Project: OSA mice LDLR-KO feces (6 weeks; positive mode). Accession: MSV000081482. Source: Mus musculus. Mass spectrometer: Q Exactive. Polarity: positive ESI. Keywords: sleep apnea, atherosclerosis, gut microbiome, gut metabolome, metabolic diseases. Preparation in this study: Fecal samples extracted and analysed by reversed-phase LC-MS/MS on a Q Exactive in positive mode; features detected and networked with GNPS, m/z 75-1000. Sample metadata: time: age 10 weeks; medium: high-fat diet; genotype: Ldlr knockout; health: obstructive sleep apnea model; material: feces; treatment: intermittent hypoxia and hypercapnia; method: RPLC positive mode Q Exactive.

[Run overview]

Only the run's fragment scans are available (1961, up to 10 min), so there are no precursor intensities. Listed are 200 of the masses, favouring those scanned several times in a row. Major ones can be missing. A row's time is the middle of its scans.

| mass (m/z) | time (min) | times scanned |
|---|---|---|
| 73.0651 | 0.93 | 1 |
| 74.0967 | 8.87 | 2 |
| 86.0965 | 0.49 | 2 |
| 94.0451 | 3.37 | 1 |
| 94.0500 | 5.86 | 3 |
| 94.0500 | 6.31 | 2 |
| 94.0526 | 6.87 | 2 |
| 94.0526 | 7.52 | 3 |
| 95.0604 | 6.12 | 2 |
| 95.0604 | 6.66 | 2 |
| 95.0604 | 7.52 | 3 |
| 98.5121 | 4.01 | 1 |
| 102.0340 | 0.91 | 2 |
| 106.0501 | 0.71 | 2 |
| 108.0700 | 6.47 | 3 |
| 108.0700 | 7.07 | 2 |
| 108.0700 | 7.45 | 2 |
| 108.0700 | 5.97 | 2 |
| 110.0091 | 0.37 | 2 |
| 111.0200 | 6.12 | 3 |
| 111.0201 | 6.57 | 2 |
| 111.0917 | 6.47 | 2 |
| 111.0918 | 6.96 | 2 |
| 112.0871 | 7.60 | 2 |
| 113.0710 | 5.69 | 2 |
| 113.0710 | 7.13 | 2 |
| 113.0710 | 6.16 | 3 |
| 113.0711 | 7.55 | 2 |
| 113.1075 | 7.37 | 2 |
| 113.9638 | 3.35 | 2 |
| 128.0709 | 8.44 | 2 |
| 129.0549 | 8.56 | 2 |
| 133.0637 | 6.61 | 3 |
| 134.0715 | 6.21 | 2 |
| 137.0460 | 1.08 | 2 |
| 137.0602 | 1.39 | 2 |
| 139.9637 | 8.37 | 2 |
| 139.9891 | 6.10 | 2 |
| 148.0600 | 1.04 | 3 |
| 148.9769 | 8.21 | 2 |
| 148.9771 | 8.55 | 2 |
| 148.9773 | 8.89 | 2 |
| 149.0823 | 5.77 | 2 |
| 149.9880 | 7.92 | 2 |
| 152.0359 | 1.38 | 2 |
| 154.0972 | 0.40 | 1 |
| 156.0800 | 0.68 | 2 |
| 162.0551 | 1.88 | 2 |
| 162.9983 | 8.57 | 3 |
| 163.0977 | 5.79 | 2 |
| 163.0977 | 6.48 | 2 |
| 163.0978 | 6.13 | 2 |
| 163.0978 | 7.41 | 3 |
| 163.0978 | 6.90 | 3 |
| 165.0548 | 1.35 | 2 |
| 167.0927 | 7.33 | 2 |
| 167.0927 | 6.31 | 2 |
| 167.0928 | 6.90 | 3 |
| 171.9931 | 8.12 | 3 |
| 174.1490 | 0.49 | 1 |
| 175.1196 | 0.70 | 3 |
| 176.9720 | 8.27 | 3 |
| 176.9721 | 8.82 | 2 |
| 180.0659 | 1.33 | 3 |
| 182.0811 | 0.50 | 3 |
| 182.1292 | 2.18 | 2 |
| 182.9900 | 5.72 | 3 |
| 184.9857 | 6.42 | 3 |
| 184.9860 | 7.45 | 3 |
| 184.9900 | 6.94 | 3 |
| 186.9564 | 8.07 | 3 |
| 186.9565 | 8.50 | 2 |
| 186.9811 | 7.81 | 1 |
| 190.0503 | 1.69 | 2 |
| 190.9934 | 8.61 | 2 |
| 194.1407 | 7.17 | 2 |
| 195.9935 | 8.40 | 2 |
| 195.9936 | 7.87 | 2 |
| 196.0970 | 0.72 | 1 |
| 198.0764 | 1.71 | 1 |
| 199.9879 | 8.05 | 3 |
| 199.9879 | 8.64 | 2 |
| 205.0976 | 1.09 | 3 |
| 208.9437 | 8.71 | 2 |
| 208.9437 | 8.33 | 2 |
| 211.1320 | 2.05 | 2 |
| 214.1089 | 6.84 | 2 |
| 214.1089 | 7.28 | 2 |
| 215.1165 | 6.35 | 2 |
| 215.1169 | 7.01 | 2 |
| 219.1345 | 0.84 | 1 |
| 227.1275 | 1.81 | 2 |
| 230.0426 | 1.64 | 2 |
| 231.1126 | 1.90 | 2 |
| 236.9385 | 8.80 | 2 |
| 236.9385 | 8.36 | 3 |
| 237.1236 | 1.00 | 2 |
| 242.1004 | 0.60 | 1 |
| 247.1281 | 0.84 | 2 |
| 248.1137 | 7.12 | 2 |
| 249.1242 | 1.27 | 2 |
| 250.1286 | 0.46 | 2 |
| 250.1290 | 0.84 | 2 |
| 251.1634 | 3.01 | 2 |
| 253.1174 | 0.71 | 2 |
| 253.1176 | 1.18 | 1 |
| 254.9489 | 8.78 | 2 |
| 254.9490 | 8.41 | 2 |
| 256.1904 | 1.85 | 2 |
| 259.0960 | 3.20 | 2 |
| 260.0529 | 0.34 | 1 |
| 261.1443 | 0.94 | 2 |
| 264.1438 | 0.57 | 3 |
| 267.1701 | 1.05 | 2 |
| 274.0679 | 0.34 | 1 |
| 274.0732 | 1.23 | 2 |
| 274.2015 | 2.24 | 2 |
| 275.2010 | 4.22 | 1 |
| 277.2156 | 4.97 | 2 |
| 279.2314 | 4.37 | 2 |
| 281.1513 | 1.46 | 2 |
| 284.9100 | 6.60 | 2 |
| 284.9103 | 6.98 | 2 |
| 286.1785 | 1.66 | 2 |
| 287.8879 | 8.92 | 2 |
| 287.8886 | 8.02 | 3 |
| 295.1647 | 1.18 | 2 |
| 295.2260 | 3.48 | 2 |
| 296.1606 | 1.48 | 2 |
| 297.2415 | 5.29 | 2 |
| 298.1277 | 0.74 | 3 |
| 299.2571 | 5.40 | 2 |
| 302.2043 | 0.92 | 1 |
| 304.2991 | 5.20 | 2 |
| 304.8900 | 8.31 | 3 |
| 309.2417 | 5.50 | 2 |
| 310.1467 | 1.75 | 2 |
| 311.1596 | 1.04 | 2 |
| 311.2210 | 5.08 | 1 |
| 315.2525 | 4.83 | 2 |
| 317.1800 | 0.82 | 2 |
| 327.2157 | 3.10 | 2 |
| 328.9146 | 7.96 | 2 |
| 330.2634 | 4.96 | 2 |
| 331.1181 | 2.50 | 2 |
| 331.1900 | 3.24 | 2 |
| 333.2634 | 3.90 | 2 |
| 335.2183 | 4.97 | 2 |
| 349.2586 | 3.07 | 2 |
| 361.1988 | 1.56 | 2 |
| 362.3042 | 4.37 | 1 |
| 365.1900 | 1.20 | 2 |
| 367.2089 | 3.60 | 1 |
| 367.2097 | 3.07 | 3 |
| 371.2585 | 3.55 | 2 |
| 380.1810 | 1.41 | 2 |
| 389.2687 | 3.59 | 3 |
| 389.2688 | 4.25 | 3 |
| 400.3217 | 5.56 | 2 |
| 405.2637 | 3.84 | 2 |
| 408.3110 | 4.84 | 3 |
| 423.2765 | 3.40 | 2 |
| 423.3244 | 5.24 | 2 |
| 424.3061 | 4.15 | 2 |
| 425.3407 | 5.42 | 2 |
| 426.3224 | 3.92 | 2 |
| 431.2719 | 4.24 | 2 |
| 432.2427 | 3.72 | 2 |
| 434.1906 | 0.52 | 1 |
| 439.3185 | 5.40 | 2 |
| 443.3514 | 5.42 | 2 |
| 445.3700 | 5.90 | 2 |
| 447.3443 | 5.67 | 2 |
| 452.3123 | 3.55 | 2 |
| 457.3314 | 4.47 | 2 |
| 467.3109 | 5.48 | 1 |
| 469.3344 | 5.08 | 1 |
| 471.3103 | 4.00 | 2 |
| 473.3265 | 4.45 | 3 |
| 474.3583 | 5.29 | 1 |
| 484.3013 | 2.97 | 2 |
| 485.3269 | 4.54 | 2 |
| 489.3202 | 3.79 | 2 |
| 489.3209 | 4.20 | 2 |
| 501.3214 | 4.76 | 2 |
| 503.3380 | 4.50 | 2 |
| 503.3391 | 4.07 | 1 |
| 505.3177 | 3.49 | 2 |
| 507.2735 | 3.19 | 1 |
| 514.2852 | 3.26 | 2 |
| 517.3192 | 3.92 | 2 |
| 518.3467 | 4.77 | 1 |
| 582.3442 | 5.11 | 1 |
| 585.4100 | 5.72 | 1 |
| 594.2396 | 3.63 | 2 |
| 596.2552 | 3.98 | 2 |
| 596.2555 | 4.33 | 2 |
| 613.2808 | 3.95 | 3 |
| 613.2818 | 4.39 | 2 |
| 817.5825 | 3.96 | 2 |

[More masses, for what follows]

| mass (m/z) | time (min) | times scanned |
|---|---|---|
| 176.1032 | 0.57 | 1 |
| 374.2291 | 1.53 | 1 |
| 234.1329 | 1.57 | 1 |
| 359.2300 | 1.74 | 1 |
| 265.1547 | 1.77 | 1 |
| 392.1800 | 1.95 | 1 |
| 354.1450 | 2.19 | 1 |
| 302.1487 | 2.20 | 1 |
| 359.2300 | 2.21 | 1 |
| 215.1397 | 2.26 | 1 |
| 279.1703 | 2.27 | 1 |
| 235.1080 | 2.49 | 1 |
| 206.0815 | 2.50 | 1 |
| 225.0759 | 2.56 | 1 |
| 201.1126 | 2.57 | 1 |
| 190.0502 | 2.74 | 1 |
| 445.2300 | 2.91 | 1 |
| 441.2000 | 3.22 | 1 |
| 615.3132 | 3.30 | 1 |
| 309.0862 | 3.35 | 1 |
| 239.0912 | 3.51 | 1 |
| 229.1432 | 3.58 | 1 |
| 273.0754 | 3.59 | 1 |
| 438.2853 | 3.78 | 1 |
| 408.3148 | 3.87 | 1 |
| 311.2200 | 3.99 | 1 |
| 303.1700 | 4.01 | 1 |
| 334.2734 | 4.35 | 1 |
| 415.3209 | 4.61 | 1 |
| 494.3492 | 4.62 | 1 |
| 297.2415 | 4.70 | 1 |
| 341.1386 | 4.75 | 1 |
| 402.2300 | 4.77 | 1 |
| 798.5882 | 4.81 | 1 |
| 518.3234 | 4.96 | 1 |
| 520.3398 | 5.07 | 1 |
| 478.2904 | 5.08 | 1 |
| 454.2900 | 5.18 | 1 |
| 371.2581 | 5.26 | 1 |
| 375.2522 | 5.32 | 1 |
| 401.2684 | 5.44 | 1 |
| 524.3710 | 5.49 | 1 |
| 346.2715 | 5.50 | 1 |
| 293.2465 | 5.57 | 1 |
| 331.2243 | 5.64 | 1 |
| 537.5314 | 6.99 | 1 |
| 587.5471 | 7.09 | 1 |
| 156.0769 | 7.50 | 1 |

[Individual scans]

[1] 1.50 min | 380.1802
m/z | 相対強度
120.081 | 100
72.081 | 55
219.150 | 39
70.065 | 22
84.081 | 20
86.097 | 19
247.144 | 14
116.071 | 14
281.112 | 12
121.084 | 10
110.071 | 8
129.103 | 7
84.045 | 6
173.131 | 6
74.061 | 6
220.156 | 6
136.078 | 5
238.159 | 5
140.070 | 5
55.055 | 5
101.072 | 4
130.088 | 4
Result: [M+H]+ of C18H25N3O6; probably Val-Phe-Asp, CC(C)C(N)C(=O)NC(Cc1ccccc1)C(=O)NC(CC(=O)O)C(=O)O or a near isomer. Likely class: Polypeptides.
Fragment ions:
  m/z 55.055 C4H7+
  m/z 70.065 C4H8N+
  m/z 72.081 C4H10N+
  m/z 74.061 C3H8NO+
  m/z 84.045 C4H6NO+
  m/z 84.081 C5H10N+
  m/z 86.097 C5H12N+
  m/z 101.072 C4H9N2O+
  m/z 110.071 C5H8N3+
  m/z 116.071 C5H10NO2+
  m/z 120.081 C8H10N+
  m/z 129.103 C6H13N2O+
  m/z 140.070 C7H10NO2+
  m/z 219.150 C13H19N2O+
  m/z 238.159 C17H20N+
  m/z 247.144 C14H19N2O2+
  m/z 281.112 C13H17N2O5+ (loss of C5H9NO)

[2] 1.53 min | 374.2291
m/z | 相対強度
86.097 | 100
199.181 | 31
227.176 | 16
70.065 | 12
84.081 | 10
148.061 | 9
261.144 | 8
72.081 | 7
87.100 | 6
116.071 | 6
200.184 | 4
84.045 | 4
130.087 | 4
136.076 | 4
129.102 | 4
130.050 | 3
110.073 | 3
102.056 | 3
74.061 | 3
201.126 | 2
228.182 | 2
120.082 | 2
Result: [M+H]+ of C17H31N3O6; a weak lead is Ile-Ile-Glu, CCC(C)C(N)C(=O)NC(C(=O)NC(CCC(=O)O)C(=O)O)C(C)CC or something close to it.
Candidates for C17H31N3O6 [M+H]+, with the chance of each:
  Ile-Ile-Glu, CCC(C)C(N)C(=O)NC(C(=O)NC(CCC(=O)O)C(=O)O)C(C)CC (16%)
  Leu-Leu-Glu, CC(C)CC(N)C(=O)NC(CC(C)C)C(=O)NC(CCC(=O)O)C(=O)O (10%)
  Ile-Leu-Glu, CCC(C)C(N)C(=O)NC(CC(C)C)C(=O)NC(CCC(=O)O)C(=O)O (7%)
  Leu-Ile-Glu, CCC(C)C(NC(=O)C(N)CC(C)C)C(=O)NC(CCC(=O)O)C(=O)O (5%)
  not listed (62%)
Fragment ions:
  m/z 70.065 C4H8N+
  m/z 72.081 C4H10N+
  m/z 84.045 C4H6NO+
  m/z 84.081 C5H10N+
  m/z 86.097 C5H12N+
  m/z 116.071 C5H10NO2+
  m/z 130.087 C6H12NO2+
  m/z 148.061 C5H10NO4+
  m/z 199.181 C11H23N2O+
  m/z 227.176 C12H23N2O2+
  m/z 261.144 C11H21N2O5+

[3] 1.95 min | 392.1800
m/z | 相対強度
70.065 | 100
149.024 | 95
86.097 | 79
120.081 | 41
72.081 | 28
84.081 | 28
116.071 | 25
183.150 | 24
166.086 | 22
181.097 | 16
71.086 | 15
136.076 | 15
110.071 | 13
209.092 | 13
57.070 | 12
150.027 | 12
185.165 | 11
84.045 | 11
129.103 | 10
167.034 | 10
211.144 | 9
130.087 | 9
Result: [M+H]+ of C19H25N3O6; a weak lead is Glu-Phe-Pro, NC(CCC(=O)O)C(=O)NC(Cc1ccccc1)C(=O)N1CCCC1C(=O)O or something close to it.
Fragment ions:
  m/z 57.070 C4H9+
  m/z 70.065 C4H8N+
  m/z 71.086 C5H11+
  m/z 72.081 C4H10N+
  m/z 84.045 C4H6NO+
  m/z 84.081 C5H10N+
  m/z 86.097 C5H12N+
  m/z 110.071 C5H8N3+
  m/z 116.071 C5H10NO2+
  m/z 120.081 C8H10N+
  m/z 129.103 C6H13N2O+
  m/z 130.087 C6H12NO2+
  m/z 136.076 C8H10NO+
  m/z 149.024 C8H5O3+
  m/z 166.086 C9H12NO2+
  m/z 167.034 C8H7O4+
  m/z 181.097 C9H13N2O2+
  m/z 183.150 C10H19N2O+
  m/z 185.165 C10H21N2O+
  m/z 209.092 C10H13N2O3+
  m/z 211.144 C11H19N2O2+

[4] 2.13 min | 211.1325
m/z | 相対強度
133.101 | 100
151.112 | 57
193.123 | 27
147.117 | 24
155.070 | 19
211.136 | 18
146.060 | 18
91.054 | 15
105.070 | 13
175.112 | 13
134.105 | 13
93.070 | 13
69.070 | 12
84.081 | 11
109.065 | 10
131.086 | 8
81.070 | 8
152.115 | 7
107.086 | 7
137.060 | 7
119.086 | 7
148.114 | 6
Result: Neutral formula C12H18O3 ([M+H]+); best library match Jasmonic acid, SMILES CCC=CCC1C(=O)CCC1CC(=O)O. (Lipids and lipid-like molecules > Fatty Acyls).
Fragment ions:
  m/z 69.070 C5H9+
  m/z 81.070 C6H9+
  m/z 91.054 C7H7+
  m/z 93.070 C7H9+
  m/z 105.070 C8H9+
  m/z 107.086 C8H11+
  m/z 109.065 C7H9O+
  m/z 119.086 C9H11+ (loss of C3H8O3)
  m/z 131.086 C10H11+
  m/z 133.101 C10H13+ (loss of C2H6O3)
  m/z 137.060 C8H9O2+ (loss of C4H10O)
  m/z 147.117 C11H15+ (loss of CH2O2 + H2O)
  m/z 151.112 C10H15O+ (loss of C2H4O2)
  m/z 155.070 C8H11O3+ (loss of C4H8)
  m/z 175.112 C12H15O+ (loss of 2 H2O)
  m/z 193.123 C12H17O2+ (loss of H2O)

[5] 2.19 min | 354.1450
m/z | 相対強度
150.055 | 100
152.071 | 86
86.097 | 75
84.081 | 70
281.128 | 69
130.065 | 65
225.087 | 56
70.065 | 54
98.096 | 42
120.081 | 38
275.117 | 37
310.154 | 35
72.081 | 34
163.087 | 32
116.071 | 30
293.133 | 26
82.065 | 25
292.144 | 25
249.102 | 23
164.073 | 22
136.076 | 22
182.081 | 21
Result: Tentatively Cc1ncc(CO)c(C2NC(C(=O)O)Cc3c2[nH]c2ccccc32)c1O (C19H19N3O4, [M+H]+).
Candidates for C19H19N3O4 [M+H]+, with the chance of each:
  Cc1ncc(CO)c(C2NC(C(=O)O)Cc3c2[nH]c2ccccc32)c1O (52%)
  not listed (48%)
Fragment ions:
  m/z 70.065 C4H8N+
  m/z 72.081 C4H10N+
  m/z 82.065 C5H8N+
  m/z 84.081 C5H10N+
  m/z 86.097 C5H12N+
  m/z 98.096 C6H12N+
  m/z 116.071 C5H10NO2+
  m/z 120.081 C8H10N+
  m/z 130.065 C9H8N+
  m/z 136.076 C8H10NO+
  m/z 150.055 C8H8NO2+
  m/z 152.071 C8H10NO2+
  m/z 163.087 C9H11N2O+
  m/z 182.081 C9H12NO3+
  m/z 225.087 C10H13N2O4+
  m/z 249.102 C16H13N2O+
  m/z 275.117 C18H15N2O+ (loss of CH5NO3)
  m/z 281.128 C17H17N2O2+ (loss of C2H3NO2)
  m/z 292.144 C18H18N3O+ (loss of CH2O3)
  m/z 310.154 C18H20N3O2+ (loss of CO2)

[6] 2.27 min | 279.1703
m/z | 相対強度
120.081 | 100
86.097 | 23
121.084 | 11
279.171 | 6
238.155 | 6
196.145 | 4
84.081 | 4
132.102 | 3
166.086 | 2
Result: Putatively H-Phe-Leu-OH (C15H22N2O3, [M+H]+): CC(C)CC(NC(=O)C(N)Cc1ccccc1)C(=O)O The spectrum does not separate it from Phenylalanylisoleucine (CCC(C)C(NC(=O)C(N)Cc1ccccc1)C(=O)O). Belongs to Carboxylic acids and derivatives.
Fragment ions:
  m/z 84.081 C5H10N+
  m/z 86.097 C5H12N+
  m/z 120.081 C8H10N+
  m/z 132.102 C6H14NO2+
  m/z 279.171 C15H23N2O3+ precursor

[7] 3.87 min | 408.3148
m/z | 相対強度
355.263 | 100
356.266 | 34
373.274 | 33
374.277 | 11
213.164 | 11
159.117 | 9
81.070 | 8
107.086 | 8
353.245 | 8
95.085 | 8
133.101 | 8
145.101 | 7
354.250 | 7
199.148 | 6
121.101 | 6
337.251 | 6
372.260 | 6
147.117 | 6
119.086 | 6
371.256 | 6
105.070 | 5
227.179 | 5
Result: [M+NH4]+ of C24H38O4; a weak lead is 7alpha-hydroxy-3-oxo-5beta-cholan-24-oate, CC(CCC(=O)O)C1CCC2C3C(O)CC4CC(=O)CCC4(C)C3CCC12C or something close to it. Likely class: Steroids and steroid derivatives.
Fragment ions:
  m/z 81.070 C6H9+
  m/z 95.085 C7H11+
  m/z 105.070 C8H9+
  m/z 107.086 C8H11+
  m/z 119.086 C9H11+
  m/z 133.101 C10H13+
  m/z 145.101 C11H13+
  m/z 147.117 C11H15+
  m/z 159.117 C12H15+
  m/z 199.148 C15H19+
  m/z 213.164 C16H21+
  m/z 337.251 C24H33O+
  m/z 355.263 C24H35O2+ (loss of 2 H2O + NH3)
  m/z 373.274 C24H37O3+ (loss of H2O + NH3)

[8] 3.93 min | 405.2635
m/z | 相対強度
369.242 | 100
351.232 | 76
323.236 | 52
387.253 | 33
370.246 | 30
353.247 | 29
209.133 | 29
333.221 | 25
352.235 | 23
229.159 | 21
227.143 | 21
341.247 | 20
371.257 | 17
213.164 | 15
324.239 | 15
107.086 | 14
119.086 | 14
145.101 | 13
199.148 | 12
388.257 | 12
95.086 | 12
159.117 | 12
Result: C24H36O5, [M+H]+: 3a-7,12-diketo-cholanic-acid or an isomer (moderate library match). C(C)(CCC(=O)O)C1CCC2C3C(=O)CC4CC(O)CCC4(C)C3CC(=O)C12C. (Lipids and lipid-like molecules > Steroids and steroid derivatives).
Fragment ions:
  m/z 95.086 C7H11+
  m/z 107.086 C8H11+
  m/z 119.086 C9H11+
  m/z 145.101 C11H13+
  m/z 159.117 C12H15+
  m/z 199.148 C15H19+
  m/z 209.133 C16H17+
  m/z 227.143 C16H19O+
  m/z 229.159 C16H21O+
  m/z 323.236 C23H31O+
  m/z 341.247 C23H33O2+ (loss of CH2O2 + H2O)
  m/z 351.232 C24H31O2+ (loss of 3 H2O)
  m/z 369.242 C24H33O3+ (loss of 2 H2O)
  m/z 387.253 C24H35O4+ (loss of H2O)

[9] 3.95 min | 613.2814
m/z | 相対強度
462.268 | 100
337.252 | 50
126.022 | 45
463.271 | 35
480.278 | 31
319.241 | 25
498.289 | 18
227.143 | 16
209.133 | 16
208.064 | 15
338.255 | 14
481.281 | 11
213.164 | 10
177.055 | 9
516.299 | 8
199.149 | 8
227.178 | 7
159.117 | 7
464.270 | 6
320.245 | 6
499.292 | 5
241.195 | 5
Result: [M+NH4]+ of C26H45NO10S2; a weak lead is 3-Sulfocholyltaurine, CC(CCC(=O)NCCS(=O)(=O)O)C1CCC2C3C(O)CC4CC(OS(=O)(=O)O)CCC4(C)C3CC(O)C12C or something close to it. Likely class: Steroids and steroid derivatives.
Candidates for C26H45NO10S2 [M+NH4]+, with the chance of each:
  3-Sulfocholyltaurine, CC(CCC(=O)NCCS(=O)(=O)O)C1CCC2C3C(O)CC4CC(OS(=O)(=O)O)CCC4(C)C3CC(O)C12C (28%)
  CC(CCC(=O)NCCS(=O)(=O)O)C1CCC2C3C(OS(=O)(=O)O)CC4CC(O)CCC4(C)C3CC(O)C12C (14%)
  CC(CCC(=O)NCCS(=O)(=O)O)C1CCC2C3C(O)CC4CC(O)CCC4(C)C3CC(OS(=O)(=O)O)C12C (in silico) (3%)
  not listed (55%)
Fragment ions:
  m/z 126.022 C2H8NO3S+
  m/z 159.117 C12H15+
  m/z 177.055 C10H9O3+
  m/z 199.149 C15H19+
  m/z 208.064 C7H14NO4S+
  m/z 213.164 C16H21+
  m/z 227.143 C16H19O+
  m/z 227.178 C17H23+
  m/z 241.195 C18H25+
  m/z 498.289 C23H48NO6S2+
  m/z 516.299 C26H46NO7S+ (loss of H3NO3S)

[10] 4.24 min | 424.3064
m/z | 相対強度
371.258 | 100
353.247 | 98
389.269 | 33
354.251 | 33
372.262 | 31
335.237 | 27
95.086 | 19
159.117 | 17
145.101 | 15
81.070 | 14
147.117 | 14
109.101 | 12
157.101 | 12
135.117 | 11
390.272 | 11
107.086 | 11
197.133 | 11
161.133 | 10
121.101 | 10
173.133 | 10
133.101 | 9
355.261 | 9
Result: [M+NH4]+ of C24H38O5; probably 3-alpha-7-beta-12-keto, CC(CCC(=O)O)C1CCC2C3C(O)CC4CC(O)CCC4(C)C3CC(=O)C12C or a near isomer. Likely class: Steroids and steroid derivatives.
Candidates for C24H38O5 [M+NH4]+, with the chance of each:
  3-alpha-7-beta-12-keto, CC(CCC(=O)O)C1CCC2C3C(O)CC4CC(O)CCC4(C)C3CC(=O)C12C (36%)
  CC(CCC(=O)O)C1CCC2C3C(O)CC4CC(O)CCC4(C)C3C(=O)CC12C (14%)
  CC(CCC(=O)O)C1CCC2C3CCC4CC(O)CCC4(C)C3CC(=O)OC12C (8%)
  CC(CCC(=O)O)C1CCC2C3C(=O)C(O)C4CC(O)CCC4(C)C3CCC12C (7%)
  CC(CCC(=O)O)C1CCC2C3OC(=O)CC4CC(O)CCC4(C)C3CCC12C (6%)
  not listed (29%)
Fragment ions:
  m/z 81.070 C6H9+
  m/z 95.086 C7H11+
  m/z 107.086 C8H11+
  m/z 109.101 C8H13+
  m/z 133.101 C10H13+
  m/z 135.117 C10H15+
  m/z 145.101 C11H13+
  m/z 147.117 C11H15+
  m/z 157.101 C12H13+
  m/z 159.117 C12H15+
  m/z 161.133 C12H17+
  m/z 173.133 C13H17+
  m/z 197.133 C15H17+
  m/z 335.237 C24H31O+
  m/z 353.247 C24H33O2+
  m/z 371.258 C24H35O3+ (loss of 2 H2O + NH3)
  m/z 389.269 C24H37O4+ (loss of H2O + NH3)

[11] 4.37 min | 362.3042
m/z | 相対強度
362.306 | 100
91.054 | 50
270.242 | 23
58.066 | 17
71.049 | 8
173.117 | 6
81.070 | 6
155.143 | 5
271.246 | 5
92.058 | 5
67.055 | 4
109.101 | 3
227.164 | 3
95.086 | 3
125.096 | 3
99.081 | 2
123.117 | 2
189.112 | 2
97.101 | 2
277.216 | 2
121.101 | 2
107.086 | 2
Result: [M]+ of C23H40NO2; probably C[N+](C)(CCCCCCCCCCCCCC(=O)O)Cc1ccccc1 or a near isomer. Likely class: Benzene and substituted derivatives.
Fragment ions:
  m/z 58.066 C3H8N+
  m/z 67.055 C5H7+
  m/z 71.049 C4H7O+
  m/z 81.070 C6H9+
  m/z 91.054 C7H7+
  m/z 95.086 C7H11+
  m/z 97.101 C7H13+
  m/z 99.081 C6H11O+
  m/z 107.086 C8H11+
  m/z 109.101 C8H13+
  m/z 123.117 C9H15+
  m/z 125.096 C8H13O+
  m/z 155.143 C10H19O+
  m/z 270.242 C16H32NO2+ (loss of C7H8)
  m/z 277.216 C18H29O2+ (loss of C5H11N)
  m/z 362.306 C23H40NO2+ precursor

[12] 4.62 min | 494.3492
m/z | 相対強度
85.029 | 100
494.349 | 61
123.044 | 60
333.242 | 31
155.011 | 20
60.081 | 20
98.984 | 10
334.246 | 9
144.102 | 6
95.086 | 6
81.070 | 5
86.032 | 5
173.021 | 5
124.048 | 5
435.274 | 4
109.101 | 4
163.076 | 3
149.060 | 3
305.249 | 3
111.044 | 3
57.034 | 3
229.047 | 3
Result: Lipid: CAR 21:4;O2 (C28H47NO6, [M+H]+).
Fragment ions:
  m/z 60.081 C3H10N+
  m/z 81.070 C6H9+
  m/z 85.029 C4H5O2+
  m/z 95.086 C7H11+
  m/z 123.044 C7H7O2+
  m/z 144.102 C7H14NO2+
  m/z 333.242 C21H33O3+
  m/z 435.274 C25H39O6+ (loss of C3H9N)
  m/z 494.349 C28H48NO6+ precursor

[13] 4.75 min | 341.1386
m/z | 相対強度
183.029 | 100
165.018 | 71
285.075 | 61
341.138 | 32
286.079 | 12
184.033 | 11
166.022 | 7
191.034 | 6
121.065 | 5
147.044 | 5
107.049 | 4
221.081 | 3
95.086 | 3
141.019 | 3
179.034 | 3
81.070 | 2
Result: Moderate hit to 8-Prenylnaringenin, CC(C)=CCc1c(O)cc(O)c2c1OC(c1ccc(O)cc1)CC2=O; C20H20O5 as [M+H]+. The formula is firmer than the structure. Ambiguous: 6-Prenylnaringenin (CC(C)=CCc1c(O)cc2c(c1O)C(=O)CC(c1ccc(O)cc1)O2) fits too. Belongs to Phenylpropanoids and polyketides > Flavonoids.
Fragment ions:
  m/z 107.049 C7H7O+
  m/z 121.065 C8H9O+
  m/z 147.044 C9H7O2+
  m/z 165.018 C8H5O4+
  m/z 179.034 C9H7O4+
  m/z 183.029 C8H7O5+
  m/z 191.034 C10H7O4+
  m/z 221.081 C12H13O4+
  m/z 285.075 C16H13O5+ (loss of C4H8)
  m/z 341.138 C20H21O5+ precursor

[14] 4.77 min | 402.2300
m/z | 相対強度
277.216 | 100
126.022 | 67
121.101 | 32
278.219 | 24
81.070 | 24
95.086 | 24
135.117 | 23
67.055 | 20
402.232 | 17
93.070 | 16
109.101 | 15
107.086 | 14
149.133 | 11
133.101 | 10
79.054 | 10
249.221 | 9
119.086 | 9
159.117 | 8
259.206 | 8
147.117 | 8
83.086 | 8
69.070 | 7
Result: Tentatively the lipid FA 18:3;O amide of taurine (C20H35NO5S, [M+H]+).
Fragment ions:
  m/z 67.055 C5H7+
  m/z 69.070 C5H9+
  m/z 79.054 C6H7+
  m/z 81.070 C6H9+
  m/z 83.086 C6H11+
  m/z 93.070 C7H9+
  m/z 95.086 C7H11+
  m/z 107.086 C8H11+
  m/z 109.101 C8H13+
  m/z 119.086 C9H11+
  m/z 126.022 C2H8NO3S+
  m/z 133.101 C10H13+
  m/z 135.117 C10H15+
  m/z 147.117 C11H15+
  m/z 149.133 C11H17+
  m/z 159.117 C12H15+
  m/z 249.221 C17H29O+
  m/z 259.206 C18H27O+
  m/z 277.216 C18H29O2+
  m/z 402.232 C20H36NO5S+ precursor

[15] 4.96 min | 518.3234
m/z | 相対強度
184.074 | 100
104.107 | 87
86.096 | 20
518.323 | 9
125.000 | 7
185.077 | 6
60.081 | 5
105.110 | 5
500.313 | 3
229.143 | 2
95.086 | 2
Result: LPC 18:3, C26H48NO7P, [M+H]+; lysophosphatidylcholine by its class-specific fragments.
Fragment ions:
  m/z 60.081 C3H10N+
  m/z 86.096 C5H12N+
  m/z 104.107 C5H14NO+
  m/z 125.000 C2H6O4P+
  m/z 184.074 C5H15NO4P+
  m/z 518.323 C26H49NO7P+ precursor

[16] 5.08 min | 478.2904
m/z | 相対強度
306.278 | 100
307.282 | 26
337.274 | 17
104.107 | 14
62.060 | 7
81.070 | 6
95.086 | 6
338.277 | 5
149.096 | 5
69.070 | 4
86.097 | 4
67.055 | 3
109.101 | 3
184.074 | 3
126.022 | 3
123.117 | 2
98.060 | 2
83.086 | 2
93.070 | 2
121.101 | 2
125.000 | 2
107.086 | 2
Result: [M+H]+ of C23H44NO7P; a weak lead is GP-NAE 18:2, CCCCCC=CCC=CCCCCCCCC(=O)NCCOP(=O)(O)OCC(O)CO or something close to it. Likely class: Glycerophospholipids.
Fragment ions:
  m/z 62.060 C2H8NO+
  m/z 69.070 C5H9+
  m/z 81.070 C6H9+
  m/z 95.086 C7H11+
  m/z 104.107 C5H14NO+
  m/z 149.096 C10H13O+
  m/z 306.278 C20H36NO+
  m/z 337.274 C21H37O3+

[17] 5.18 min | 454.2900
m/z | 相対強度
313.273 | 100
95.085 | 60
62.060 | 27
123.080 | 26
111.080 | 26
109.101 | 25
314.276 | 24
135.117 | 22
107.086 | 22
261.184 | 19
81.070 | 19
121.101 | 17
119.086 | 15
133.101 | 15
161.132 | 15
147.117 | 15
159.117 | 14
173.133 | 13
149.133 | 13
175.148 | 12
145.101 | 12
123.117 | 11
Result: Lipid: LPE 16:0 (C21H44NO7P, [M+H]+). Branching and the place of the chain on the backbone are not determined.
Fragment ions:
  m/z 62.060 C2H8NO+
  m/z 81.070 C6H9+
  m/z 95.085 C7H11+
  m/z 107.086 C8H11+
  m/z 109.101 C8H13+
  m/z 111.080 C7H11O+
  m/z 119.086 C9H11+
  m/z 123.080 C8H11O+
  m/z 123.117 C9H15+
  m/z 133.101 C10H13+
  m/z 135.117 C10H15+
  m/z 145.101 C11H13+
  m/z 147.117 C11H15+
  m/z 149.133 C11H17+
  m/z 159.117 C12H15+
  m/z 161.132 C12H17+
  m/z 173.133 C13H17+
  m/z 175.148 C13H19+
  m/z 313.273 C19H37O3+

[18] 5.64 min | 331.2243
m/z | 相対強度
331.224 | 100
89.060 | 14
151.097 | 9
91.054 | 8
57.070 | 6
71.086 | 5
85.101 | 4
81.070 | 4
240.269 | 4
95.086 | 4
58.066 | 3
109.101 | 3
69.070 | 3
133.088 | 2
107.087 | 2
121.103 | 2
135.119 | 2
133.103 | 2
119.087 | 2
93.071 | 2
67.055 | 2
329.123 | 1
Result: Tentatively the lipid FA 18:3;O methyl ester (C19H32O3, [M+Na]+). Another ion of the same compound would help confirm this.
Fragment ions:
  m/z 57.070 C4H9+
  m/z 67.055 C5H7+
  m/z 69.070 C5H9+
  m/z 71.086 C5H11+
  m/z 81.070 C6H9+
  m/z 85.101 C6H13+
  m/z 91.054 C7H7+
  m/z 93.071 C7H9+
  m/z 95.086 C7H11+
  m/z 107.087 C8H11+
  m/z 109.101 C8H13+
  m/z 119.087 C9H11+
  m/z 331.224 C19H32NaO3+ precursor

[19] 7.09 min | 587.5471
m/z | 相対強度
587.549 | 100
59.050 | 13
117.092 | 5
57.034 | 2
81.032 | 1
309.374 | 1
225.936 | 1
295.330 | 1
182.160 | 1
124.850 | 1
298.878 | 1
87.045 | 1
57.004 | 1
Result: [M+Na]+ of C36H72N2O2; a weak lead is N-[2-(hexadecanoylamino)ethyl]octadecanamide, CCCCCCCCCCCCCCCCCC(=O)NCCNC(=O)CCCCCCCCCCCCCCC or something close to it. Another ion of the same compound would help confirm this.
Fragment ions:
  m/z 57.034 C3H5O+
  m/z 59.050 C3H7O+
  m/z 81.032 C3H6NaO+
  m/z 87.045 C4H7O2+
  m/z 117.092 C6H13O2+
  m/z 587.549 C36H72N2NaO2+ precursor

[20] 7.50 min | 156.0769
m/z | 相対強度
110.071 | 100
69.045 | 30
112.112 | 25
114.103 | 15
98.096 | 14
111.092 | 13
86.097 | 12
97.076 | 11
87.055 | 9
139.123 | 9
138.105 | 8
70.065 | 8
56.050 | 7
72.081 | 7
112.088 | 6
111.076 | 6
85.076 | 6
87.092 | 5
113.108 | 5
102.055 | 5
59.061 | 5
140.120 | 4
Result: Tentatively histidine, NC(Cc1c[nH]cn1)C(=O)O (C6H9N3O2, [M+H]+).
Candidates for C6H9N3O2 [M+H]+, with the chance of each:
  histidine, NC(Cc1c[nH]cn1)C(=O)O (62%)
  not listed (38%)
Fragment ions:
  m/z 56.050 C3H6N+
  m/z 59.061 C2H7N2+ (loss of C4H3NO2)
  m/z 69.045 C3H5N2+ (loss of C3H5NO2)
  m/z 70.065 C4H8N+ (loss of C2H2N2O2)
  m/z 72.081 C4H10N+ (loss of C2N2O2)
  m/z 85.076 C4H9N2+ (loss of C2HNO2)
  m/z 87.055 C3H7N2O+ (loss of C3H3NO)
  m/z 97.076 C5H9N2+ (loss of CHNO2)
  m/z 102.055 C4H8NO2+ (loss of C2H2N2)
  m/z 110.071 C5H8N3+ (loss of CH2O2)
  m/z 112.088 C5H10N3+ (loss of CO2)

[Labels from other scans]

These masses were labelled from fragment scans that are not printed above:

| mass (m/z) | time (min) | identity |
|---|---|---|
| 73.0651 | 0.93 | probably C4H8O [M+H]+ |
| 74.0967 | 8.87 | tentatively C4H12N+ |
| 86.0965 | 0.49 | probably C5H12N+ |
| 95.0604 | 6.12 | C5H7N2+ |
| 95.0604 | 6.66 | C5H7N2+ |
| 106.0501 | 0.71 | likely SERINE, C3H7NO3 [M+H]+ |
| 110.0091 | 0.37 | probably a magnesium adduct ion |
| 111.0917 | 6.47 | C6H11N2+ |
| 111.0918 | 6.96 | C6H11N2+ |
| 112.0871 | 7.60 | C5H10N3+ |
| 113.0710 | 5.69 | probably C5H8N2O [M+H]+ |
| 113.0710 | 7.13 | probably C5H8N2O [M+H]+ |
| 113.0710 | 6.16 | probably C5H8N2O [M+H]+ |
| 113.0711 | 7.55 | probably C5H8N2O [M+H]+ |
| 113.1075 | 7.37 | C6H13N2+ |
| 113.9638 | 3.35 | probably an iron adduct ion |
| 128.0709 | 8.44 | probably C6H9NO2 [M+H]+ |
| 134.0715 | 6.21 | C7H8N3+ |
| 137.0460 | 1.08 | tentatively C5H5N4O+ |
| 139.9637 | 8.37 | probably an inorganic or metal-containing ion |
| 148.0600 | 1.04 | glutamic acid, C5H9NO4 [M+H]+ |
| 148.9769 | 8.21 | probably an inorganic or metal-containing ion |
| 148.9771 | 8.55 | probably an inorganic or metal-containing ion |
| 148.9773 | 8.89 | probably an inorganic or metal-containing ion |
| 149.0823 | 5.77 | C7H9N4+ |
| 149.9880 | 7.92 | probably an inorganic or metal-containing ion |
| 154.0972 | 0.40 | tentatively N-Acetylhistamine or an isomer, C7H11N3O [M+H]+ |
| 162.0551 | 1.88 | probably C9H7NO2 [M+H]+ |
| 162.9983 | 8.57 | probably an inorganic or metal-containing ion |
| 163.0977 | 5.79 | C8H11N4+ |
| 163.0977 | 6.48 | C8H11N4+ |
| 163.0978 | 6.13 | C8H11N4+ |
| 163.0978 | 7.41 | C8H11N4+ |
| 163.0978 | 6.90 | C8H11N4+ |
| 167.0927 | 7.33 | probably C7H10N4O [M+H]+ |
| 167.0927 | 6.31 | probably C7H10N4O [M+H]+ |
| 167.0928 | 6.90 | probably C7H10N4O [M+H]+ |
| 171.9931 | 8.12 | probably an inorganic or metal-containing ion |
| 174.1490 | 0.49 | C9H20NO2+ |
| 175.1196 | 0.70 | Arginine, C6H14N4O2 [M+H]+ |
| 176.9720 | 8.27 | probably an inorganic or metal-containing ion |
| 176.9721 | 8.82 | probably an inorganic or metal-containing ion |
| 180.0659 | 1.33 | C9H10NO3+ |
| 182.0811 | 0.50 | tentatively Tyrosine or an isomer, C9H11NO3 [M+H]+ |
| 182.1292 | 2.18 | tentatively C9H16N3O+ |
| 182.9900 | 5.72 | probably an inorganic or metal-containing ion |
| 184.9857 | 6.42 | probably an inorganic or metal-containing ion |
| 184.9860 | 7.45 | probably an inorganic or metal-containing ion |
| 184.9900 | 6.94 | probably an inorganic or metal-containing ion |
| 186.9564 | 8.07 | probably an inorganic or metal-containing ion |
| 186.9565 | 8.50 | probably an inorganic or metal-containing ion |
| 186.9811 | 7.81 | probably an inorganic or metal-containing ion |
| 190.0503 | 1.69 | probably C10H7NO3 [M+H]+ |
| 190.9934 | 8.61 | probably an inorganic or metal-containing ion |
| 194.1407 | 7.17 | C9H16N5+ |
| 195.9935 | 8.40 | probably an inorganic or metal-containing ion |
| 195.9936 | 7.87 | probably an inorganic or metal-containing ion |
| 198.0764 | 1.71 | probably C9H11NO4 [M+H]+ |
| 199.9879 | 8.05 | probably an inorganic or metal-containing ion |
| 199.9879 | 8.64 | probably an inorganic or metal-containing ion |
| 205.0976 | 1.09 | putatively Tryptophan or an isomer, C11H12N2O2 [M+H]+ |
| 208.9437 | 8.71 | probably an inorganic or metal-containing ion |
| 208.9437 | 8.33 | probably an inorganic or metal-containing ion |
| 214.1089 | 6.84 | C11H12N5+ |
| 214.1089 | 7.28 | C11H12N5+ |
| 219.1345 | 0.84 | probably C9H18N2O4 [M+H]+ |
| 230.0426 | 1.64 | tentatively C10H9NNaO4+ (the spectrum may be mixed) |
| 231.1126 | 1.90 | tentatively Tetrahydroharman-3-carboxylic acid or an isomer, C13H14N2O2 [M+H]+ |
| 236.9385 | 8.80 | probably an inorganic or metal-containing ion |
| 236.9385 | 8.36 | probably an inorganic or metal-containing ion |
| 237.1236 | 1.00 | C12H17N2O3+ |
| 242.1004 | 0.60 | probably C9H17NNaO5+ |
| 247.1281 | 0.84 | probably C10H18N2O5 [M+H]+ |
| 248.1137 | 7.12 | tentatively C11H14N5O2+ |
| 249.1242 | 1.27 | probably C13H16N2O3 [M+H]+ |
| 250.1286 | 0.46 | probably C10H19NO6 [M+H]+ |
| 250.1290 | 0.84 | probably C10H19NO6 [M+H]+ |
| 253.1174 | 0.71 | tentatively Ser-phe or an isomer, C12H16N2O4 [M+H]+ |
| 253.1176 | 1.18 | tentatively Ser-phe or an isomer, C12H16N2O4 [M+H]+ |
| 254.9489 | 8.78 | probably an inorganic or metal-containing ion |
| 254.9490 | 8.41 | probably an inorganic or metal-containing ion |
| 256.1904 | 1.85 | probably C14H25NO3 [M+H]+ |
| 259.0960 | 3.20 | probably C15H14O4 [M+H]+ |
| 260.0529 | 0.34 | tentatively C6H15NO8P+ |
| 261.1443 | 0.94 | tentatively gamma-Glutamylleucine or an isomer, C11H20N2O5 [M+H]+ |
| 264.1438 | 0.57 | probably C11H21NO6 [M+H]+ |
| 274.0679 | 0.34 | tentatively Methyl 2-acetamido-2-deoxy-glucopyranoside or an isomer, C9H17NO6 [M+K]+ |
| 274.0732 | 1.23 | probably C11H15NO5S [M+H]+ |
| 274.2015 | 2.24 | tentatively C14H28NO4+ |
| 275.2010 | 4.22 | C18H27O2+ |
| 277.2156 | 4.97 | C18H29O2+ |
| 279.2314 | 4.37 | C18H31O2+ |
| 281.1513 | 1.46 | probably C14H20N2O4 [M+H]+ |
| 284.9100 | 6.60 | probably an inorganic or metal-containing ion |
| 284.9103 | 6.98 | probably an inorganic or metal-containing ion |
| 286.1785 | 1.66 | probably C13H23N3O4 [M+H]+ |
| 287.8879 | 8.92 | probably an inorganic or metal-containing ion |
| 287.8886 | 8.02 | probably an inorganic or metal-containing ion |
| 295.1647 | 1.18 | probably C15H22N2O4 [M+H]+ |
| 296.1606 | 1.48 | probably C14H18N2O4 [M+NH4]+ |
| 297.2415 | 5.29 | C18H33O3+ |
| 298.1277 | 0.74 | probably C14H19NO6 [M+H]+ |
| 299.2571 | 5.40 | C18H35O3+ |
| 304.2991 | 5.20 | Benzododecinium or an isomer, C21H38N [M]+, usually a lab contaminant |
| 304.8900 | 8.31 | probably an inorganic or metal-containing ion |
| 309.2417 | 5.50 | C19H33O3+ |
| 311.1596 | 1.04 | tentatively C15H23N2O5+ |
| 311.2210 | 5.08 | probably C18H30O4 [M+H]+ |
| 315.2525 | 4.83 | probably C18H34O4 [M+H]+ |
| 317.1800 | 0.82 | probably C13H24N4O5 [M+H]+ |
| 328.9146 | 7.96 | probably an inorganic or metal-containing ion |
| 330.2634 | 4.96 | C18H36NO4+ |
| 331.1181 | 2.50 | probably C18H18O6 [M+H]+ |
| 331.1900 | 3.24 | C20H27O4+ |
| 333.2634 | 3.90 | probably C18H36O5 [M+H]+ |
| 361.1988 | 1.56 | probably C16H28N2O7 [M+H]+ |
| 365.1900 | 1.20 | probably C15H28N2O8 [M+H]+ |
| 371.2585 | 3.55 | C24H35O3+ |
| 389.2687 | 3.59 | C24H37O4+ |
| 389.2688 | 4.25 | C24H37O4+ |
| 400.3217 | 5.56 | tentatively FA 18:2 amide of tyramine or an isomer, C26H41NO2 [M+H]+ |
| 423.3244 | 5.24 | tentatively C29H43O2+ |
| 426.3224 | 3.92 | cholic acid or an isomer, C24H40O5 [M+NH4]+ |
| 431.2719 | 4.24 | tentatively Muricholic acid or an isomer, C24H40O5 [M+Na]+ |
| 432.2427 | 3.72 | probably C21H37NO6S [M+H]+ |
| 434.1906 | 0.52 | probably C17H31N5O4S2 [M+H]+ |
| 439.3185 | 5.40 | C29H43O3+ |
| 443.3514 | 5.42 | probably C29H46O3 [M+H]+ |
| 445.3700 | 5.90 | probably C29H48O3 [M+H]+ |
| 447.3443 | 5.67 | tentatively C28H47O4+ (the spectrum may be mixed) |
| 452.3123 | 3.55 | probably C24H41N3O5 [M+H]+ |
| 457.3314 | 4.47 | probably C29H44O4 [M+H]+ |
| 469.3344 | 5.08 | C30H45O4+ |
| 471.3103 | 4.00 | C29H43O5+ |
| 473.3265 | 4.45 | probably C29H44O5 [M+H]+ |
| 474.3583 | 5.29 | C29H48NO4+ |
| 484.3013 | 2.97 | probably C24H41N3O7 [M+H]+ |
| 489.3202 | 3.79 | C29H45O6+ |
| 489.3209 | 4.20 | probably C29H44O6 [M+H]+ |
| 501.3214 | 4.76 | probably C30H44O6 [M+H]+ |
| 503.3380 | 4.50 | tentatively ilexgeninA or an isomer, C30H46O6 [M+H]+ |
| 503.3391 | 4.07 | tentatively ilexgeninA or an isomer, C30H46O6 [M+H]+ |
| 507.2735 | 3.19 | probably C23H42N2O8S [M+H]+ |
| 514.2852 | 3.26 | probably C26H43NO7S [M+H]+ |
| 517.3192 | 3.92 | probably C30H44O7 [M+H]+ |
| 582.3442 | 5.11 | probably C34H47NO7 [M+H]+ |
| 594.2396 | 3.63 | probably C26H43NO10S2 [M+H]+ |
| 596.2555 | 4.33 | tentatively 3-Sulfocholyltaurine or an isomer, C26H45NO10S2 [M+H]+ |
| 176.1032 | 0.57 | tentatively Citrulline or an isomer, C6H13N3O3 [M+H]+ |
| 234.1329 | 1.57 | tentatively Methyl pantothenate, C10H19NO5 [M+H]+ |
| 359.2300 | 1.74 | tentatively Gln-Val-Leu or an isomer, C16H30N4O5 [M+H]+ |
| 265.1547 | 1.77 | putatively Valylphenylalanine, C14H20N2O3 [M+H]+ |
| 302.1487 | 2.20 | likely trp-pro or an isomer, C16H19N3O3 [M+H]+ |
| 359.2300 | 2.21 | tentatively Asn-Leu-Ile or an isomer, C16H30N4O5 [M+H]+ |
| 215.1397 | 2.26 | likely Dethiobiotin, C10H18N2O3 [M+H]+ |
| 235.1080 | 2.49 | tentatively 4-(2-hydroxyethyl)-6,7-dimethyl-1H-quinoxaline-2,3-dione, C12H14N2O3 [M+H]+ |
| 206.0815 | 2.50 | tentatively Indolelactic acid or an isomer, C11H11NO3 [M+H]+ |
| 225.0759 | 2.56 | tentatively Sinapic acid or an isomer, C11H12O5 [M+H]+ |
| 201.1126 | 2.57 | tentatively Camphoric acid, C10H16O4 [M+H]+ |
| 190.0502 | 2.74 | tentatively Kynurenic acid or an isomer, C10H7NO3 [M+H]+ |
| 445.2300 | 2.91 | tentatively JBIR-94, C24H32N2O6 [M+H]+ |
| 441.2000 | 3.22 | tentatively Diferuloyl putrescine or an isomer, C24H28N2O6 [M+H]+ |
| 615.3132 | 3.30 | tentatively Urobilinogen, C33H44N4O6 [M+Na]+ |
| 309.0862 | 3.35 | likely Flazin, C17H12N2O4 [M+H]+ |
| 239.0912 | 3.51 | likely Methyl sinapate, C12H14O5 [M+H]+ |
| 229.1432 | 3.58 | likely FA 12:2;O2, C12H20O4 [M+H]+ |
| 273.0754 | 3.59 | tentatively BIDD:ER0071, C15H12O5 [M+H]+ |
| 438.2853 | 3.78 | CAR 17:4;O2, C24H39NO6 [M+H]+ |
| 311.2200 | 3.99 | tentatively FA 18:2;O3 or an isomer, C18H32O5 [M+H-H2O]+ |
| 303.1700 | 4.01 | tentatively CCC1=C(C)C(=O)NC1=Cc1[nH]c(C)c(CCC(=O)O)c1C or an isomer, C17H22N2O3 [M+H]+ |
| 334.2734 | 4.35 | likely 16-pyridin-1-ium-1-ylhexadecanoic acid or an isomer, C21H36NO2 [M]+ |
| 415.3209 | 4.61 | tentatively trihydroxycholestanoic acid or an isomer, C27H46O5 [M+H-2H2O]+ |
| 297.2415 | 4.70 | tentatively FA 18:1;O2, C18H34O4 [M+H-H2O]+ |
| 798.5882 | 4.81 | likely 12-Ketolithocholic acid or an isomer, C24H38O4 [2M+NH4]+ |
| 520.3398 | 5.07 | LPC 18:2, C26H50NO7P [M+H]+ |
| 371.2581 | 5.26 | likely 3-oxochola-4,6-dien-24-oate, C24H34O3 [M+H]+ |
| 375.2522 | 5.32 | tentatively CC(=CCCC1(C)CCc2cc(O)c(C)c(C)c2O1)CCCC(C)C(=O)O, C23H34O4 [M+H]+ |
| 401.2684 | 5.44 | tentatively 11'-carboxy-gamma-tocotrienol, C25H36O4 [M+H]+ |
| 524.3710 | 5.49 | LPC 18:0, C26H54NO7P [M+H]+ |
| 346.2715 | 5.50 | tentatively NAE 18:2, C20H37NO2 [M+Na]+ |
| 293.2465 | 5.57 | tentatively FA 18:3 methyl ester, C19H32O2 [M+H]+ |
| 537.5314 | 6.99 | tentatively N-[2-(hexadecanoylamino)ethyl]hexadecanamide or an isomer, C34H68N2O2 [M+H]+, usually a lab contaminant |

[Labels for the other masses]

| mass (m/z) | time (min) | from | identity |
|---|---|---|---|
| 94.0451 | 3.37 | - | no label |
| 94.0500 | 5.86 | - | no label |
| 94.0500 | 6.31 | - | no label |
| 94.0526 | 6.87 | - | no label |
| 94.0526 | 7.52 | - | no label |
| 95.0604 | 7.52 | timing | probably [M+H-H2O]+ of the molecule that gives 113.0711 (C5H8N2O) |
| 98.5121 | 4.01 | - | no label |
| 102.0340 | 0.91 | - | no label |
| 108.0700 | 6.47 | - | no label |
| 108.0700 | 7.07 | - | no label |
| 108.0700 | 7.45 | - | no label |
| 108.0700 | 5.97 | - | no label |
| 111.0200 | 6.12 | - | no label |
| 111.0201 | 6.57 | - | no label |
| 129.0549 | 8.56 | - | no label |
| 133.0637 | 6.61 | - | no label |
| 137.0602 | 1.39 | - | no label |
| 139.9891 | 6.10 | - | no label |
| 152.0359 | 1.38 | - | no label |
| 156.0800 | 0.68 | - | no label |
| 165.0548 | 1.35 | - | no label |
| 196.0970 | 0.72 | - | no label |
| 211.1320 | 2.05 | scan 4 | putatively Jasmonic acid, C12H18O3 [M+H]+ |
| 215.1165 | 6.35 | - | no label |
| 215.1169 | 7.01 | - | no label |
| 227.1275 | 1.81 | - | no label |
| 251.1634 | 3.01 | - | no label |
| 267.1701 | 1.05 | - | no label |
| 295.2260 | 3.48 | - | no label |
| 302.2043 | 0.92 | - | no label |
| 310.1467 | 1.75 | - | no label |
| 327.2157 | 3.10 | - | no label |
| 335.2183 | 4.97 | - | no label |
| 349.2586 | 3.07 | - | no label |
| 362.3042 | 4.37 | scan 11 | likely C[N+](C)(CCCCCCCCCCCCCC(=O)O)Cc1ccccc1 or an isomer, C23H40NO2 [M]+ |
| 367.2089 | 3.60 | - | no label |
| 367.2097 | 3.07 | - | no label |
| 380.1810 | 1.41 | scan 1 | likely Val-Phe-Asp or an isomer, C18H25N3O6 [M+H]+ |
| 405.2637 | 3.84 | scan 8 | tentatively 3a-7,12-diketo-cholanic-acid or an isomer, C24H36O5 [M+H]+ |
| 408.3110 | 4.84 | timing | probably [M+NH4]+ of the molecule that gives 798.5882 (likely 12-Ketolithocholic acid or an isomer) |
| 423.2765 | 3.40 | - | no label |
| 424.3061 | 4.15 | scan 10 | likely 3-alpha-7-beta-12-keto or an isomer, C24H38O5 [M+NH4]+ |
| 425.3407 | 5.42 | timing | probably [M+H-H2O]+ of the molecule that gives 443.3514 (C29H46O3) |
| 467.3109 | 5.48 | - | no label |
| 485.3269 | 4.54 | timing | probably [M+H-H2O]+ of the molecule that gives 503.3380 (tentatively ilexgeninA or an isomer) |
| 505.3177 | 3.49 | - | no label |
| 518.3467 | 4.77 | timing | probably [M+NH4]+ of the molecule that gives 501.3214 (C30H44O6) |
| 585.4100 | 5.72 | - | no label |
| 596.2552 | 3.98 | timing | probably [M+H]+ of the molecule that gives 613.2808 (tentatively 3-Sulfocholyltaurine or an isomer) |
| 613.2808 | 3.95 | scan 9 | tentatively 3-Sulfocholyltaurine or an isomer, C26H45NO10S2 [M+NH4]+ |
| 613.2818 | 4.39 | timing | probably [M+NH4]+ of the molecule that gives 596.2555 (tentatively 3-Sulfocholyltaurine or an isomer) |
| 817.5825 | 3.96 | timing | probably [2M+H]+ of the molecule that gives 426.3224 (cholic acid or an isomer) |
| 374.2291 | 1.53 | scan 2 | tentatively Ile-Ile-Glu or an isomer, C17H31N3O6 [M+H]+ |
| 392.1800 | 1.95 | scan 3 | tentatively Glu-Phe-Pro or an isomer, C19H25N3O6 [M+H]+ |
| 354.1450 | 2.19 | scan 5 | tentatively Cc1ncc(CO)c(C2NC(C(=O)O)Cc3c2[nH]c2ccccc32)c1O, C19H19N3O4 [M+H]+ |
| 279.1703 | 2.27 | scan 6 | putatively H-Phe-Leu-OH or an isomer, C15H22N2O3 [M+H]+ |
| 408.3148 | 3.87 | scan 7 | tentatively 7alpha-hydroxy-3-oxo-5beta-cholan-24-oate or an isomer, C24H38O4 [M+NH4]+ |
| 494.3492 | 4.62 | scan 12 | CAR 21:4;O2, C28H47NO6 [M+H]+ |
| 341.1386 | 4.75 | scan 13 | tentatively 8-Prenylnaringenin or an isomer, C20H20O5 [M+H]+ |
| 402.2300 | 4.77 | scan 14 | tentatively FA 18:3;O amide of taurine, C20H35NO5S [M+H]+ |
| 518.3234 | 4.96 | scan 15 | LPC 18:3, C26H48NO7P [M+H]+ |
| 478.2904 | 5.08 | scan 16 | tentatively GP-NAE 18:2 or an isomer, C23H44NO7P [M+H]+ |
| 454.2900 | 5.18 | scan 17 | LPE 16:0, C21H44NO7P [M+H]+ |
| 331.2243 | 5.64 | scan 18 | tentatively FA 18:3;O methyl ester, C19H32O3 [M+Na]+ |
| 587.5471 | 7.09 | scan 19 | tentatively N-[2-(hexadecanoylamino)ethyl]octadecanamide or an isomer, C36H72N2O2 [M+Na]+, usually a lab contaminant |
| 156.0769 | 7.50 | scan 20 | tentatively histidine, C6H9N3O2 [M+H]+ |

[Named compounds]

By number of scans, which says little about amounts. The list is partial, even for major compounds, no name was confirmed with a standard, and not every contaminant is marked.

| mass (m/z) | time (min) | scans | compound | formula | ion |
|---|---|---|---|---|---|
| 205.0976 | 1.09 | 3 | putatively Tryptophan or an isomer | C11H12N2O2 | [M+H]+ |
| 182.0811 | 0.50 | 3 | tentatively Tyrosine or an isomer | C9H11NO3 | [M+H]+ |
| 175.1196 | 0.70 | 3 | Arginine | C6H14N4O2 | [M+H]+ |
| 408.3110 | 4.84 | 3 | likely 12-Ketolithocholic acid or an isomer | C24H38O4 | probably [M+NH4]+ |
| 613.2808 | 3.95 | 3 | tentatively 3-Sulfocholyltaurine or an isomer | C26H45NO10S2 | [M+NH4]+ |
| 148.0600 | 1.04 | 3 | glutamic acid | C5H9NO4 | [M+H]+ |
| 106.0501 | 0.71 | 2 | likely SERINE | C3H7NO3 | [M+H]+ |
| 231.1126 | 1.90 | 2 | tentatively Tetrahydroharman-3-carboxylic acid or an isomer | C13H14N2O2 | [M+H]+ |
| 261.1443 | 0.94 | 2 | tentatively gamma-Glutamylleucine or an isomer | C11H20N2O5 | [M+H]+ |
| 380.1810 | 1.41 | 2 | likely Val-Phe-Asp or an isomer | C18H25N3O6 | [M+H]+ |
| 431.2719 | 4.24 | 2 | tentatively Muricholic acid or an isomer | C24H40O5 | [M+Na]+ |
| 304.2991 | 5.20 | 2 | Benzododecinium or an isomer, usually a lab contaminant | C21H38N | [M]+ |
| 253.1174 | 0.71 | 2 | tentatively Ser-phe or an isomer | C12H16N2O4 | [M+H]+ |
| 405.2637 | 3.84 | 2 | tentatively 3a-7,12-diketo-cholanic-acid or an isomer | C24H36O5 | [M+H]+ |
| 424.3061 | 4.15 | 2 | likely 3-alpha-7-beta-12-keto or an isomer | C24H38O5 | [M+NH4]+ |
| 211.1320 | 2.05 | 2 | putatively Jasmonic acid | C12H18O3 | [M+H]+ |
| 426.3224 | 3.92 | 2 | cholic acid or an isomer | C24H40O5 | [M+NH4]+ |
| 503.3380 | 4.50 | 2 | tentatively ilexgeninA or an isomer | C30H46O6 | [M+H]+ |
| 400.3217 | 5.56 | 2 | tentatively FA 18:2 amide of tyramine or an isomer | C26H41NO2 | [M+H]+ |
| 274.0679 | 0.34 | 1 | tentatively Methyl 2-acetamido-2-deoxy-glucopyranoside or an isomer | C9H17NO6 | [M+K]+ |
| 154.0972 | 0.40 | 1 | tentatively N-Acetylhistamine or an isomer | C7H11N3O | [M+H]+ |
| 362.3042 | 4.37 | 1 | likely C[N+](C)(CCCCCCCCCCCCCC(=O)O)Cc1ccccc1 or an isomer | C23H40NO2 | [M]+ |
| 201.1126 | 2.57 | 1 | tentatively Camphoric acid | C10H16O4 | [M+H]+ |
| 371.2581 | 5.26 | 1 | likely 3-oxochola-4,6-dien-24-oate | C24H34O3 | [M+H]+ |
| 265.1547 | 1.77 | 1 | putatively Valylphenylalanine | C14H20N2O3 | [M+H]+ |
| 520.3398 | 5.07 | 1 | LPC 18:2 | C26H50NO7P | [M+H]+ |
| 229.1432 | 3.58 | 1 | likely FA 12:2;O2 | C12H20O4 | [M+H]+ |
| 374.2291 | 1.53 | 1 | tentatively Ile-Ile-Glu or an isomer | C17H31N3O6 | [M+H]+ |
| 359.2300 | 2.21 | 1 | tentatively Asn-Leu-Ile or an isomer | C16H30N4O5 | [M+H]+ |
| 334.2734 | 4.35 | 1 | likely 16-pyridin-1-ium-1-ylhexadecanoic acid or an isomer | C21H36NO2 | [M]+ |
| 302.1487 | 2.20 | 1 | likely trp-pro or an isomer | C16H19N3O3 | [M+H]+ |
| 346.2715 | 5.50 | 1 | tentatively NAE 18:2 | C20H37NO2 | [M+Na]+ |
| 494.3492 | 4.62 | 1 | CAR 21:4;O2 | C28H47NO6 | [M+H]+ |
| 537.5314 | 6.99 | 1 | tentatively N-[2-(hexadecanoylamino)ethyl]hexadecanamide or an isomer, usually a lab contaminant | C34H68N2O2 | [M+H]+ |
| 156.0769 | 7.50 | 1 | tentatively histidine | C6H9N3O2 | [M+H]+ |
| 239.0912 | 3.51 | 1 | likely Methyl sinapate | C12H14O5 | [M+H]+ |
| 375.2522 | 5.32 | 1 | tentatively CC(=CCCC1(C)CCc2cc(O)c(C)c(C)c2O1)CCCC(C)C(=O)O | C23H34O4 | [M+H]+ |
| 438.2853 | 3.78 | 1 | CAR 17:4;O2 | C24H39NO6 | [M+H]+ |
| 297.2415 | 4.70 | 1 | tentatively FA 18:1;O2 | C18H34O4 | [M+H-H2O]+ |
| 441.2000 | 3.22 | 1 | tentatively Diferuloyl putrescine or an isomer | C24H28N2O6 | [M+H]+ |
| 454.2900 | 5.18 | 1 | LPE 16:0 | C21H44NO7P | [M+H]+ |
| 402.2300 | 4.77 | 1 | tentatively FA 18:3;O amide of taurine | C20H35NO5S | [M+H]+ |
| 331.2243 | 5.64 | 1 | tentatively FA 18:3;O methyl ester | C19H32O3 | [M+Na]+ |
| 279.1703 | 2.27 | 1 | putatively H-Phe-Leu-OH or an isomer | C15H22N2O3 | [M+H]+ |
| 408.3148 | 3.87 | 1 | tentatively 7alpha-hydroxy-3-oxo-5beta-cholan-24-oate or an isomer | C24H38O4 | [M+NH4]+ |
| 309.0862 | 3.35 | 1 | likely Flazin | C17H12N2O4 | [M+H]+ |
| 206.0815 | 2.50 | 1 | tentatively Indolelactic acid or an isomer | C11H11NO3 | [M+H]+ |
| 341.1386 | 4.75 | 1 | tentatively 8-Prenylnaringenin or an isomer | C20H20O5 | [M+H]+ |
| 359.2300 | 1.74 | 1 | tentatively Gln-Val-Leu or an isomer | C16H30N4O5 | [M+H]+ |
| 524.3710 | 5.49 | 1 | LPC 18:0 | C26H54NO7P | [M+H]+ |
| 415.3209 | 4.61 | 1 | tentatively trihydroxycholestanoic acid or an isomer | C27H46O5 | [M+H-2H2O]+ |
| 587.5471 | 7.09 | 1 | tentatively N-[2-(hexadecanoylamino)ethyl]octadecanamide or an isomer, usually a lab contaminant | C36H72N2O2 | [M+Na]+ |
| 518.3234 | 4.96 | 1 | LPC 18:3 | C26H48NO7P | [M+H]+ |
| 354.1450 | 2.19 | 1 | tentatively Cc1ncc(CO)c(C2NC(C(=O)O)Cc3c2[nH]c2ccccc32)c1O | C19H19N3O4 | [M+H]+ |
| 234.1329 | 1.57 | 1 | tentatively Methyl pantothenate | C10H19NO5 | [M+H]+ |
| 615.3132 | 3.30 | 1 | tentatively Urobilinogen | C33H44N4O6 | [M+Na]+ |
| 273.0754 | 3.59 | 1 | tentatively BIDD:ER0071 | C15H12O5 | [M+H]+ |
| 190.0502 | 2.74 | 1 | tentatively Kynurenic acid or an isomer | C10H7NO3 | [M+H]+ |
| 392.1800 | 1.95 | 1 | tentatively Glu-Phe-Pro or an isomer | C19H25N3O6 | [M+H]+ |
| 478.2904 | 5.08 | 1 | tentatively GP-NAE 18:2 or an isomer | C23H44NO7P | [M+H]+ |
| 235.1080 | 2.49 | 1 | tentatively 4-(2-hydroxyethyl)-6,7-dimethyl-1H-quinoxaline-2,3-dione | C12H14N2O3 | [M+H]+ |
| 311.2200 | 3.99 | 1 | tentatively FA 18:2;O3 or an isomer | C18H32O5 | [M+H-H2O]+ |
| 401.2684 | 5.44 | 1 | tentatively 11'-carboxy-gamma-tocotrienol | C25H36O4 | [M+H]+ |
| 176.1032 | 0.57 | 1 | tentatively Citrulline or an isomer | C6H13N3O3 | [M+H]+ |
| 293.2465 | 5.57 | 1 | tentatively FA 18:3 methyl ester | C19H32O2 | [M+H]+ |
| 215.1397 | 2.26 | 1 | likely Dethiobiotin | C10H18N2O3 | [M+H]+ |
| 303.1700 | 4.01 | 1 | tentatively CCC1=C(C)C(=O)NC1=Cc1[nH]c(C)c(CCC(=O)O)c1C or an isomer | C17H22N2O3 | [M+H]+ |
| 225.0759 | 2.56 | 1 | tentatively Sinapic acid or an isomer | C11H12O5 | [M+H]+ |
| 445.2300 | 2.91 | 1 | tentatively JBIR-94 | C24H32N2O6 | [M+H]+ |